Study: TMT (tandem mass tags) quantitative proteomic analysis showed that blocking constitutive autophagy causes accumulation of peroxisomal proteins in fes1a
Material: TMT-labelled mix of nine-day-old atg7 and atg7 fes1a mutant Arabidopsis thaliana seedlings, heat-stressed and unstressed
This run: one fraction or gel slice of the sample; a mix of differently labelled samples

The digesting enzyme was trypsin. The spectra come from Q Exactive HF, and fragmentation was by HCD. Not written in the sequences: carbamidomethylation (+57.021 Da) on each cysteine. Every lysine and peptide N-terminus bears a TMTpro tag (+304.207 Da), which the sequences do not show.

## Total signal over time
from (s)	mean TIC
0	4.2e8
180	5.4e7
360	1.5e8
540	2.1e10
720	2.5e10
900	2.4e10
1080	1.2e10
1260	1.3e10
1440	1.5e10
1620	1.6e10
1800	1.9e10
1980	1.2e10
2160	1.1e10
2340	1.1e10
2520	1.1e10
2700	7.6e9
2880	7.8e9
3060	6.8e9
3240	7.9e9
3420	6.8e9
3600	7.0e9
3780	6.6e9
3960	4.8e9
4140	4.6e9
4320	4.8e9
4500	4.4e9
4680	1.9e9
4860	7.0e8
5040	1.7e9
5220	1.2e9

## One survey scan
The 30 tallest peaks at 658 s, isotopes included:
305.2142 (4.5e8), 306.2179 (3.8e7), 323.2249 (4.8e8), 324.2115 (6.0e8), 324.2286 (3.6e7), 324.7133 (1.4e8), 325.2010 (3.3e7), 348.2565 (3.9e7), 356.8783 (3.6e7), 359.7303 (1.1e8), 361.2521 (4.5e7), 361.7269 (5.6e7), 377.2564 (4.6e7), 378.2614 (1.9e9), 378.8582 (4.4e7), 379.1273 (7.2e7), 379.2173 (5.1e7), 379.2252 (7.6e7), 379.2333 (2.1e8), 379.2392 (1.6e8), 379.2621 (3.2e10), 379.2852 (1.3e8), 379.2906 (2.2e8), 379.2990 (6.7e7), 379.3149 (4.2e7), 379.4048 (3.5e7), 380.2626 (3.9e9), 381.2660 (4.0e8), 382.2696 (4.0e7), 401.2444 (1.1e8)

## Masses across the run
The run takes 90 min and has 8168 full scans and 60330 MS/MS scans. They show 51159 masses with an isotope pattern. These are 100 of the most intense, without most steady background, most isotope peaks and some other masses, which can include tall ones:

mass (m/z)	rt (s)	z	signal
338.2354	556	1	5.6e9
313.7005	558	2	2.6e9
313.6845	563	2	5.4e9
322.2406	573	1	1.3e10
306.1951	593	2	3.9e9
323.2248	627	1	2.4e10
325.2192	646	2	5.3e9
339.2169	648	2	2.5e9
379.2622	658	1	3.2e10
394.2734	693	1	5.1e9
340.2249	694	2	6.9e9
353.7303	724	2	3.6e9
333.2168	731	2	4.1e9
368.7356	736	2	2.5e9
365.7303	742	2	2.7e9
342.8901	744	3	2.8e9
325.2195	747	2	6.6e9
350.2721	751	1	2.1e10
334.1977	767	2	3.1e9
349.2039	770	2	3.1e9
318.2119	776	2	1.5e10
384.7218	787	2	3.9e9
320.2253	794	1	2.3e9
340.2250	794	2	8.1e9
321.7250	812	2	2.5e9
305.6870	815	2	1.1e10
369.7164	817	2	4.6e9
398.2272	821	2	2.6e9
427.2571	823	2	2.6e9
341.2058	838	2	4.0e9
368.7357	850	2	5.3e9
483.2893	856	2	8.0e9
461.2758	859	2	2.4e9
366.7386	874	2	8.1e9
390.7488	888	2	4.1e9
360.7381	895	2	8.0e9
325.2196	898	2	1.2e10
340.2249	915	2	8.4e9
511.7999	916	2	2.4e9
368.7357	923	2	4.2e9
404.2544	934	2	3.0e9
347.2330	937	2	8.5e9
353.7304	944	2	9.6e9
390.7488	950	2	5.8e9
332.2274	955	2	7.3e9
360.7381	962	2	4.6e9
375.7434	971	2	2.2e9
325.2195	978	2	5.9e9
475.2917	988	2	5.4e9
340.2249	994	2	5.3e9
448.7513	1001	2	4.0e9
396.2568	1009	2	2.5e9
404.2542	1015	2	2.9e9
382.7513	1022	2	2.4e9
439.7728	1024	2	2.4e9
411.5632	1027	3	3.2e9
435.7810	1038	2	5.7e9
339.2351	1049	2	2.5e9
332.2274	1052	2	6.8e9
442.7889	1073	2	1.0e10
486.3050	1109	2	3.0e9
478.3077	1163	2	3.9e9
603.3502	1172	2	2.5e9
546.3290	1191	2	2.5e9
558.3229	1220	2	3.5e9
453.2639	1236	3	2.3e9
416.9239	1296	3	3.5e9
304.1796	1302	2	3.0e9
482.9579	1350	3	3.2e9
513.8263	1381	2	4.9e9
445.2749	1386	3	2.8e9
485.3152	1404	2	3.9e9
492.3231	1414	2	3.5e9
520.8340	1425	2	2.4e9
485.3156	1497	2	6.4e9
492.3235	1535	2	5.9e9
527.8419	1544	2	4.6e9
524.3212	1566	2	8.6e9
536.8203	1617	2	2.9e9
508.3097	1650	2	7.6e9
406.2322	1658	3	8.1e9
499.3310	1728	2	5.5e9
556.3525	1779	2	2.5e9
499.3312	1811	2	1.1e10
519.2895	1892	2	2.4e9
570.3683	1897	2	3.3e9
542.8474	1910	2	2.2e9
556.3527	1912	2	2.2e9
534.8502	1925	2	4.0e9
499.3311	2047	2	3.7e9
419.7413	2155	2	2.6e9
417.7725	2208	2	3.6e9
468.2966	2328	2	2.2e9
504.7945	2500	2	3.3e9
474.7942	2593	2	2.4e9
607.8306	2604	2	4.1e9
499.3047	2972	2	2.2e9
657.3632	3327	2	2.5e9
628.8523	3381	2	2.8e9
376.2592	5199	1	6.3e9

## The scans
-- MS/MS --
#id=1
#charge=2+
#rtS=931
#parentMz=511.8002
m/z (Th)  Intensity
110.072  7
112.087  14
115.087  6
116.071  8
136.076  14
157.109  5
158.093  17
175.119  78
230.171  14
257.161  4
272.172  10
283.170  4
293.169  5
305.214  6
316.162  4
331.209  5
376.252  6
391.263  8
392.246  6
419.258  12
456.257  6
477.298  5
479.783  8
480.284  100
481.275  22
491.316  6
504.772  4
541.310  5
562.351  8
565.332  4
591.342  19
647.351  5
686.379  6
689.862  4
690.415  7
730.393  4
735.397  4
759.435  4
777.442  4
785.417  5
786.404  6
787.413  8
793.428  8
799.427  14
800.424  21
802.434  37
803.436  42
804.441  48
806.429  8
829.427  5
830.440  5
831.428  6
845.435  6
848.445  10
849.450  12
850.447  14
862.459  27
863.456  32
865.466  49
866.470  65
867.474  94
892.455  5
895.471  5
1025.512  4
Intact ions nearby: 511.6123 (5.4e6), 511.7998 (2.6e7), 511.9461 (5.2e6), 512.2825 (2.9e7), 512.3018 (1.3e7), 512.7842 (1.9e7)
Call: ATNVSAR
Est. probability: 0.90
From: 5-methyltetrahydropteroyltriglutamate--homocysteine methyltransferase 1 (MS1, O50008)
Peak annotations:
112.09,imm R-NH3
157.11,y1-H2O
158.09,y1-NH3
175.12,y1
305.21,intact tag
316.16,y3-NH3
376.25,b1
477.30,b2
591.34,b3
647.35,y6
690.42,b4
759.44,b5-H2O
777.44,b5

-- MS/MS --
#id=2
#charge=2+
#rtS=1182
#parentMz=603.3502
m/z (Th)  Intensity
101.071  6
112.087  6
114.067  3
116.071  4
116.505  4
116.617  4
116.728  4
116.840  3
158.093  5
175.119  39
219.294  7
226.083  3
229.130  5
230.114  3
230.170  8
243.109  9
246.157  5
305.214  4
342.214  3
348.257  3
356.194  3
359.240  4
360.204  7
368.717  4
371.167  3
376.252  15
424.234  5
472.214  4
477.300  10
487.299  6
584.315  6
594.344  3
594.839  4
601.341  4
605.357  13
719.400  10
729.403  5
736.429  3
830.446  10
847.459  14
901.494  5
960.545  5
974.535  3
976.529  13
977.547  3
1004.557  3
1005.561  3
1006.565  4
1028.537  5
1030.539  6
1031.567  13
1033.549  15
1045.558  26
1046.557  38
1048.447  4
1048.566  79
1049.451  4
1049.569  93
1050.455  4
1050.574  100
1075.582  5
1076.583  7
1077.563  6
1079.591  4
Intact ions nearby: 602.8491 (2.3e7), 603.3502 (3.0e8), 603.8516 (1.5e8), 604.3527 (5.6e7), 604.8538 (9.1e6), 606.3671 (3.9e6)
Call: ATQNQLAR
Est. probability: 0.99
From: ATP synthase subunit alpha, chloroplastic (atpA, P56757)
Peak annotations:
101.07,imm Q
112.09,imm R-NH3
158.09,y1-NH3
175.12,y1
229.13,y2-NH3
246.16,y2
305.21,intact tag
342.21,y3-NH3
348.26,a1
356.19,int. NQL
359.24,y3
371.17,int. QNQ
376.25,b1
472.21,int. TQNQ
477.30,b2
487.30,y4
584.32,y5-NH3
594.34,precursor-H2O^2
594.84,precursor-NH3^2
601.34,y5
605.36,b3
719.40,b4
729.40,y6
830.45,y7
847.46,b5
960.55,b6

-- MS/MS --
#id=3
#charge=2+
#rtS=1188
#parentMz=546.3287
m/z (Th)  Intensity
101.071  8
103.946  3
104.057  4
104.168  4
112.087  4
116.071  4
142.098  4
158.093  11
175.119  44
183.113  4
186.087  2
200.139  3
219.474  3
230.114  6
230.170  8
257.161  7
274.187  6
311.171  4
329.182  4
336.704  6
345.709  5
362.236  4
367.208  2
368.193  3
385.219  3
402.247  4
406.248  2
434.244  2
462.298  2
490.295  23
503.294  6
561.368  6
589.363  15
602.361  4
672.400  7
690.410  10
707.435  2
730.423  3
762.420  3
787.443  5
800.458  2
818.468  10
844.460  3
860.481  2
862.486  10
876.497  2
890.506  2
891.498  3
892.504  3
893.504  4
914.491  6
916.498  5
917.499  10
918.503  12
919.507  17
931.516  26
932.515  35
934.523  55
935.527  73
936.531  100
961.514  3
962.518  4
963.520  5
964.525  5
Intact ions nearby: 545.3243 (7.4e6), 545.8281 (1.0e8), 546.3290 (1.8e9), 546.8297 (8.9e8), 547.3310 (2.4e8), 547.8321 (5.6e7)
Call: GQVTQVR
Est. probability: 0.99
From: Small ribosomal subunit protein eS28z/eS28y (RPS28A, Q9SR73) (or a close relative)
Peak annotations:
101.07,imm Q
112.09,imm R-NH3
158.09,y1-NH3
175.12,y1
257.16,y2-NH3
274.19,y2
311.17,int. QVT-H2O
329.18,int. QVT
362.24,b1
385.22,y3-NH3
402.25,y3
462.30,a2
490.30,b2
503.29,y4
561.37,a3
589.36,b3
602.36,y5
672.40,b4-H2O
690.41,b4
730.42,y6
800.46,b5-H2O
818.47,b5

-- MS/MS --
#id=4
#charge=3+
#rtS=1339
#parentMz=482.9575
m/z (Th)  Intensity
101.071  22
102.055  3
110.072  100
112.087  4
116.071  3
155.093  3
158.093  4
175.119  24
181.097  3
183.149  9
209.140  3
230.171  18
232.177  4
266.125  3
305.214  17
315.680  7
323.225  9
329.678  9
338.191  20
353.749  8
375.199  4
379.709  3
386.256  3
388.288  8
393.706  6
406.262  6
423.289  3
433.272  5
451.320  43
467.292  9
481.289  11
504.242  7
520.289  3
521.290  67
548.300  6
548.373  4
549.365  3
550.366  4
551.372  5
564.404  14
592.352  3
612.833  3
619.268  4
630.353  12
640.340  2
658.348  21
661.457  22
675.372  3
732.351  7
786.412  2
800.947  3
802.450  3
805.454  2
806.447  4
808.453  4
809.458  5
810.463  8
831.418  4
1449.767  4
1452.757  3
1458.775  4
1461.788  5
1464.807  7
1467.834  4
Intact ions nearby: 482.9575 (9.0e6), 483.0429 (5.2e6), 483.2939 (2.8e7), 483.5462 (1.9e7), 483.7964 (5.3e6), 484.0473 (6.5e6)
Call: TDHQPIK
Est. probability: 0.99
From: Small ribosomal subunit protein uS2z (RPSaA, Q08682) (or a close relative)
Peak annotations:
101.07,imm Q
110.07,imm H
266.13,int. HQ
305.21,intact tag
329.68,b3^2
393.71,b4^2
406.26,b1
451.32,y1
521.29,b2
564.40,y2
630.35,a3
640.34,b3-H2O
658.35,b3
661.46,y3
786.41,b4

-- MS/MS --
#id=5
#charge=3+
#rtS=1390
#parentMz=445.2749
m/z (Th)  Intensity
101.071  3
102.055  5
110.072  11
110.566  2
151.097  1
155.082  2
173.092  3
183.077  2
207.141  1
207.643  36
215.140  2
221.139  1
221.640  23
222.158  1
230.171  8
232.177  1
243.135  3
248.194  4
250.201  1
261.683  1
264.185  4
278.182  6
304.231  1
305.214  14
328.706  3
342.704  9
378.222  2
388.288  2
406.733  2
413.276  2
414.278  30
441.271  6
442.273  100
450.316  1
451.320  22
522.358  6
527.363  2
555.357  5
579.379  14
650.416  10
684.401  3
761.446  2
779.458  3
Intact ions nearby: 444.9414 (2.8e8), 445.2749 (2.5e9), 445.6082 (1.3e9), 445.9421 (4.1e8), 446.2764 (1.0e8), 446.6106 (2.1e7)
Call: HIEAGAK
Est. probability: 0.99
From: Glyceraldehyde-3-phosphate dehydrogenase GAPA1, chloroplastic (GAPA1, P25856)
Peak annotations:
102.06,imm E
110.07,imm H
215.14,int. IE-CO
221.64,b1^2
243.14,int. IE
261.68,y2^2
278.18,b2^2
305.21,intact tag
342.70,b3^2
378.22,b4^2
406.73,b5^2
414.28,a1
442.27,b1
451.32,y1
522.36,y2
527.36,a2
555.36,b2
579.38,y3
650.42,y4
684.40,b3
761.45,y5-H2O
779.46,y5

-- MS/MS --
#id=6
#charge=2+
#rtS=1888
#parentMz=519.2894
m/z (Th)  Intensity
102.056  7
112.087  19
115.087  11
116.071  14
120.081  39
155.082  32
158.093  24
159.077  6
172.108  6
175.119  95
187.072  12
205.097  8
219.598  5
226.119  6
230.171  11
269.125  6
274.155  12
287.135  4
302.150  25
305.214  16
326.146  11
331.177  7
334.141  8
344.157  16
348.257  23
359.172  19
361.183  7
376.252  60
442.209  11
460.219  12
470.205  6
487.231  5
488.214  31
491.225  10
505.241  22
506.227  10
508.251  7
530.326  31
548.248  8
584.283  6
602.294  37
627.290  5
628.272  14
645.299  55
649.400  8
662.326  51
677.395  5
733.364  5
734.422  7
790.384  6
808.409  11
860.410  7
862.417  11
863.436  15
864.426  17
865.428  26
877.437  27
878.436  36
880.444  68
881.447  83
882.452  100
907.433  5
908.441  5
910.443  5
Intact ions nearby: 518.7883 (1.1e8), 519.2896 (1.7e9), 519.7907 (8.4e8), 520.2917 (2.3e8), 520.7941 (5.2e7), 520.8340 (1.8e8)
Call: APGFGER
Est. probability: 0.99
From: Chaperonin 60 subunit beta 1, chloroplastic (CPN60B1, P21240) (or a close relative)
Peak annotations:
102.06,imm E
112.09,imm R-NH3
120.08,imm F
158.09,y1-NH3
175.12,y1
287.14,y2-NH3
302.15,int. PGF
305.21,intact tag
334.14,int. FGE
344.16,y3-NH3
348.26,a1
359.17,int. PGFG
361.18,y3
376.25,b1
488.21,int. PGFGE
491.23,y4-NH3
508.25,y4
530.33,b3
548.25,y5-NH3
645.30,y6-NH3
649.40,a4
662.33,y6
677.40,b4
734.42,b5

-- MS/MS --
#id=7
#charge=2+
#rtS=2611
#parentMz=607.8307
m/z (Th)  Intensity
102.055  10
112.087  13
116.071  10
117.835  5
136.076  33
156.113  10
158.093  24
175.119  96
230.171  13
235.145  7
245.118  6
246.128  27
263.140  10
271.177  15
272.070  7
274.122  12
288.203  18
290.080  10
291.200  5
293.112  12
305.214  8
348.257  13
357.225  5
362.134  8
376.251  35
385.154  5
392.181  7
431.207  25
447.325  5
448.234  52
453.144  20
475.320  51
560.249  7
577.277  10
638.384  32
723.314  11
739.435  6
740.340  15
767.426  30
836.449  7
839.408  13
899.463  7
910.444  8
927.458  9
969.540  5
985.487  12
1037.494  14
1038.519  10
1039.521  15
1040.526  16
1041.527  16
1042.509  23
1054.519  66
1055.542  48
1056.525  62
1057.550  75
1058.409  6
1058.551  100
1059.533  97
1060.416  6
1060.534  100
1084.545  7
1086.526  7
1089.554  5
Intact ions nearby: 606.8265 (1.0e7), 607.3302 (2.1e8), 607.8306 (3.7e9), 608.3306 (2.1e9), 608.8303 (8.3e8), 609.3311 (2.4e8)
Call: AVYECLR
Est. probability: 0.99
From: Ribulose bisphosphate carboxylase large chain (rbcL, O03042) (or a close relative)
Peak annotations:
102.06,imm E
112.09,imm R-NH3
136.08,imm Y
158.09,y1-NH3
175.12,y1
271.18,y2-NH3
288.20,y2
305.21,intact tag
348.26,a1
376.25,b1
392.18,int. VYE
431.21,y3-NH3
447.33,a2
448.23,y3
453.14,int. YEC
475.32,b2
560.25,y4-NH3
577.28,y4
638.38,b3
723.31,y5-NH3
739.44,a4
740.34,y5
767.43,b4
839.41,y6
899.46,a5
927.46,b5

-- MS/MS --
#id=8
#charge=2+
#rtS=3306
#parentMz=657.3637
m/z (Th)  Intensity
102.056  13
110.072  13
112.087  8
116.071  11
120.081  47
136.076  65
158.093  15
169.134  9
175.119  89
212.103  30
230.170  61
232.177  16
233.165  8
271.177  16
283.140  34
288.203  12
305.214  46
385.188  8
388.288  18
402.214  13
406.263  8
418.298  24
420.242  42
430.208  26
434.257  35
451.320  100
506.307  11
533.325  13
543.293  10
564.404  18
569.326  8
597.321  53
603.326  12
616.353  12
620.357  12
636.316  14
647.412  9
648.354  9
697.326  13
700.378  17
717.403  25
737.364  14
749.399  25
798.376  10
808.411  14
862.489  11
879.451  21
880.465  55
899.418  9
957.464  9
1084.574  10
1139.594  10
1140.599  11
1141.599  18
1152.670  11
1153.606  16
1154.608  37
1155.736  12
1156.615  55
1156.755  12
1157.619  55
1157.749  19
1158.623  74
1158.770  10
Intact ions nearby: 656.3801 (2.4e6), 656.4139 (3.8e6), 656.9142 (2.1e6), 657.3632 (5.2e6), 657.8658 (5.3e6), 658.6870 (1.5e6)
Call: EYPNAFIR
Est. probability: 0.99
From: Ribulose bisphosphate carboxylase small subunit 1A, chloroplastic (RBCS-1A, P10795)
Peak annotations:
102.06,imm E
112.09,imm R-NH3
120.08,imm F
136.08,imm Y
158.09,y1-NH3
175.12,y1
271.18,y2-NH3
283.14,int. PNA
288.20,y2
305.21,intact tag
406.26,a1
430.21,int. PNAF
434.26,b1
506.31,y4
543.29,int. PNAFI
569.33,a2
597.32,b2
603.33,y5-NH3
620.36,y5
648.35,precursor-H2O^2
700.38,y6-NH3
717.40,y6
808.41,b4
879.45,b5
880.47,y7
1139.59,b7
1140.60,b7 iso1

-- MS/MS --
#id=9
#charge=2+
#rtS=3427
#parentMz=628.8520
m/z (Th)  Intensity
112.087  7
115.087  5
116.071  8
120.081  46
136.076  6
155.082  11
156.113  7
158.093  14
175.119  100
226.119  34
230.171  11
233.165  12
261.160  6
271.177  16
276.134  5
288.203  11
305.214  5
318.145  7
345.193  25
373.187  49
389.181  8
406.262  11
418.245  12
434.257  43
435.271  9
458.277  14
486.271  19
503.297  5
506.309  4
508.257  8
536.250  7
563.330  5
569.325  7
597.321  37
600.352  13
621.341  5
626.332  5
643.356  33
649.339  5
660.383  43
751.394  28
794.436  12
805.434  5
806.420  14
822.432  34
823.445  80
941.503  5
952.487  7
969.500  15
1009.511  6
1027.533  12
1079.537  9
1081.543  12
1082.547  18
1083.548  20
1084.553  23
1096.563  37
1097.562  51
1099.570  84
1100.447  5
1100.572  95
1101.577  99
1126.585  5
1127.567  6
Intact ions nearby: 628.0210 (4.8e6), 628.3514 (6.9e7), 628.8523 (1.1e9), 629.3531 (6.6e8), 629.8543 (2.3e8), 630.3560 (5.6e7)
Call: EYPGAFIR
Est. probability: 0.99
From: Ribulose bisphosphate carboxylase small subunit 2B, chloroplastic (RBCS-2B, P10797) (or a close relative)
Peak annotations:
112.09,imm R-NH3
120.08,imm F
136.08,imm Y
155.08,int. PG
158.09,y1-NH3
175.12,y1
226.12,int. PGA
233.17,int. FI-CO
261.16,int. FI
271.18,y2-NH3
276.13,int. GAF
288.20,y2
305.21,intact tag
318.15,int. YPG
373.19,int. PGAF
389.18,int. YPGA
406.26,a1
418.25,y3-NH3
434.26,b1
435.27,y3
486.27,int. PGAFI
506.31,y4
563.33,y5
569.33,a2
597.32,b2
643.36,y6-NH3
660.38,y6
751.39,b4
794.44,a5
806.42,y7-NH3
822.43,b5
823.45,y7
941.50,a6
969.50,b6

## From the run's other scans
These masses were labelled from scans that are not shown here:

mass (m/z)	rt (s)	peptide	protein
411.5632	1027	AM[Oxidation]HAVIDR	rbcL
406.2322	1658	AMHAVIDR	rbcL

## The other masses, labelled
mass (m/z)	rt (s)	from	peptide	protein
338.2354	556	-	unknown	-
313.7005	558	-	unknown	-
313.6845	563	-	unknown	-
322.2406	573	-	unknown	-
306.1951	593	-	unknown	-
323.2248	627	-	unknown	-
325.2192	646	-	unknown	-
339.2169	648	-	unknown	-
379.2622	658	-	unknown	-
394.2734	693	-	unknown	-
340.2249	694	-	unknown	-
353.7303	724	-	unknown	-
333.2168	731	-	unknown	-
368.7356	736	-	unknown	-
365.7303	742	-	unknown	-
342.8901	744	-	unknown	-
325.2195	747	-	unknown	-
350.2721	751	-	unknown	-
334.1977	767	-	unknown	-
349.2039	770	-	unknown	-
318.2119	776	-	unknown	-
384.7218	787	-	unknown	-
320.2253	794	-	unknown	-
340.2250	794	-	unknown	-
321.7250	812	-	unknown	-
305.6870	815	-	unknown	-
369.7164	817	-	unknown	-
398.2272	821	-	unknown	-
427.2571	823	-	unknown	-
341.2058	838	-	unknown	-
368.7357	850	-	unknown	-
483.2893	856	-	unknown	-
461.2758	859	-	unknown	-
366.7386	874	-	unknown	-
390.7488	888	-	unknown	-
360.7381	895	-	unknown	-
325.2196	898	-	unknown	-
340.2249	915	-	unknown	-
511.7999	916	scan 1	ATNVSAR	MS1
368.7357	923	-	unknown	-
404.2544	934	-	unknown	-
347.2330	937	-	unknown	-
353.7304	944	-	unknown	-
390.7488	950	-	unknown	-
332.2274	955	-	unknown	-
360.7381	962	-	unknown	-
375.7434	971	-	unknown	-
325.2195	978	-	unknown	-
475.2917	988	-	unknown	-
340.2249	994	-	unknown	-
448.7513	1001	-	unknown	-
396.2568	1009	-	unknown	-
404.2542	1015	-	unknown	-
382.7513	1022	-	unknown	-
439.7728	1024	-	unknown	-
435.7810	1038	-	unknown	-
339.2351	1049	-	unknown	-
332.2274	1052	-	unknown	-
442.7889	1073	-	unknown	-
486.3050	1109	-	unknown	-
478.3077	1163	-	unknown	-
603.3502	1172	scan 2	ATQNQLAR	atpA
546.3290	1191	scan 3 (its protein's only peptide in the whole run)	GQVTQVR	RPS28A (or a close relative) (rests on one peptide)
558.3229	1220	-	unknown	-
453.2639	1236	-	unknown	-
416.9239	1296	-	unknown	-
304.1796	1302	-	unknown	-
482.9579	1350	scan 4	TDHQPIK	RPSaA (or a close relative)
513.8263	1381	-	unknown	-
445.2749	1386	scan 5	HIEAGAK	GAPA1
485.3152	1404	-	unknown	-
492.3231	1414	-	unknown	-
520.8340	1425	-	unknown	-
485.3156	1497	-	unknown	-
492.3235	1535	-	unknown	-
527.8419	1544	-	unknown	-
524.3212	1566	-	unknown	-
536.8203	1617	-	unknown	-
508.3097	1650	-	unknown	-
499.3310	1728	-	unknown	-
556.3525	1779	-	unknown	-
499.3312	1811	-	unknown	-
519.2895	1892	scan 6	APGFGER	CPN60B1 (or a close relative)
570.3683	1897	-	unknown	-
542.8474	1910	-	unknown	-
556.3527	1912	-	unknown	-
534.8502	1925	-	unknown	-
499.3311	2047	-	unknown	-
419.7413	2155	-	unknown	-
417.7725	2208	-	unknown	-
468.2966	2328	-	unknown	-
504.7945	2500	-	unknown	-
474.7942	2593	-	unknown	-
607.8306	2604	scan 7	AVYECLR	rbcL (or a close relative)
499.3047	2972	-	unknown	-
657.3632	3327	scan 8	EYPNAFIR	RBCS-1A
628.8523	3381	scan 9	EYPGAFIR	RBCS-2B (or a close relative)
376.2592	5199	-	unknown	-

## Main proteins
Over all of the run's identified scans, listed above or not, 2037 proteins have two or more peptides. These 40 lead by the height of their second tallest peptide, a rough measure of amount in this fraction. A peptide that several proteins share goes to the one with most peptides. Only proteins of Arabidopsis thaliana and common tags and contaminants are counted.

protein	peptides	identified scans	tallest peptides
Ribulose bisphosphate carboxylase large chain (rbcL, O03042)	53	463	8.1e9 4.1e9 2.0e9
Photosystem I reaction center subunit II-1, chloroplastic (psaD1, Q9S7H1)	8	20	1.4e9 1.3e9 1.1e8
Chaperonin 60 subunit beta 1, chloroplastic (CPN60B1, P21240)	21	54	2.4e9 1.2e9 4.2e8
Heat shock 70 kDa protein 1 (HSP70-1, P22953)	21	44	1.1e9 1.0e9 2.8e8
Ribulose bisphosphate carboxylase small subunit 2B, chloroplastic (RBCS-2B, P10797) (or a close relative)	13	40	2.8e9 1.0e9 7.4e8
Elongation factor Tu, chloroplastic (TUFA, P17745)	17	53	8.0e9 9.1e8 6.8e8
Malate dehydrogenase 1, cytoplasmic (MDH1, P93819)	9	21	1.3e9 8.0e8 5.0e8
5-methyltetrahydropteroyltriglutamate--homocysteine methyltransferase 1 (MS1, O50008)	14	60	2.4e9 7.6e8 3.7e8
Phosphoglycerate kinase 1, chloroplastic (PGK1, Q9LD57)	15	46	1.9e9 7.5e8 6.2e8
ATP synthase subunit alpha, chloroplastic (atpA, P56757)	14	46	2.5e9 7.5e8 2.6e8
Glyceraldehyde-3-phosphate dehydrogenase GAPC1, cytosolic (GAPC1, P25858)	8	36	1.4e9 7.2e8 6.8e7
Glutamine synthetase, chloroplastic/mitochondrial (GLN2, Q43127)	14	31	9.2e8 7.0e8 4.2e8
ADP,ATP carrier protein 1, mitochondrial (AAC1, P31167)	5	11	8.9e8 6.5e8 2.4e8
Heat shock protein 90-2 (HSP90-2, P55737)	22	45	7.2e8 6.4e8 3.2e8
Histone H2B.7 (At3g46030, Q9LZT0) (or a close relative)	6	11	9.6e8 6.2e8 2.3e8
Heat shock 70 kDa protein 6, chloroplastic (HSP70-6, Q9STW6)	18	28	8.1e8 6.0e8 2.3e8
Cytochrome f (petA, P56771)	8	23	8.4e8 5.9e8 3.2e8
Glyceraldehyde-3-phosphate dehydrogenase GAPB, chloroplastic (GAPB, P25857)	13	37	1.7e9 5.8e8 4.7e8
ATP synthase gamma chain 1, chloroplastic (ATPC1, Q01908)	8	26	1.4e9 5.7e8 2.5e7
Large ribosomal subunit protein bL12cz (RPL12A, P36210) (or a close relative)	5	13	1.2e9 5.6e8 7.7e7
Small ribosomal subunit protein uS12z (RPS23A, Q9SF35) (or a close relative)	3	4	1.6e9 5.6e8 2.5e6
ATP synthase subunit alpha, mitochondrial (ATPA, P92549)	10	19	7.8e8 5.4e8 1.4e8
17.8 kDa class I heat shock protein (HSP17.8, Q9LNW0)	4	6	1.8e9 5.3e8 1.0e7
20 kDa chaperonin, chloroplastic (CPN20, O65282)	7	13	8.0e8 5.2e8 1.0e8
Glycine dehydrogenase (decarboxylating) 1, mitochondrial (GLDP1, Q94B78)	10	24	6.1e8 5.1e8 2.2e8
Fructose-bisphosphate aldolase 8, cytosolic (FBA8, Q9LF98)	13	34	5.2e8 5.0e8 3.8e8
Phosphoribulokinase, chloroplastic (At1g32060, P25697)	6	21	8.9e8 4.9e8 2.1e7
Ferredoxin--nitrite reductase, chloroplastic (NIR1, Q39161)	9	15	4.9e8 4.6e8 4.0e7
Oxygen-evolving enhancer protein 2-1, chloroplastic (PSBP1, Q42029)	5	18	4.9e8 4.5e8 1.0e8
Chaperonin 60 subunit alpha 1, chloroplastic (CPN60A1, P21238)	10	22	4.5e8 4.4e8 8.1e7
Adenosylhomocysteinase 1 (SAHH1, O23255)	10	46	4.9e8 4.3e8 1.3e8
Elongation factor 2 (LOS1, Q9ASR1)	19	29	1.2e9 4.2e8 3.6e8
Germin-like protein subfamily 3 member 3 (GER3, P94072)	3	5	5.5e8 4.2e8 1.8e7
Beta carbonic anhydrase 1, chloroplastic (BCA1, P27140)	14	53	9.8e8 4.1e8 2.2e8
Cytosolic isocitrate dehydrogenase [NADP] (CICDH, Q9SRZ6)	10	18	6.6e8 4.1e8 2.5e8
Small ribosomal subunit protein eS12z (RPS12A, Q9S9P1)	6	11	1.5e9 4.1e8 3.1e8
Phosphoglycerate kinase 3, cytosolic (PGK3, Q9SAJ4)	5	12	7.3e8 3.9e8 2.3e8
ATP synthase subunit beta, chloroplastic (atpB, P19366)	21	47	3.8e8 3.7e8 8.9e7
AT4G23670 protein (At4g23670, Q9SUR0)	9	33	3.7e8 3.5e8 2.2e8
Photosystem II CP43 reaction center protein (psbC, P56778)	8	28	6.3e8 3.4e8 3.4e8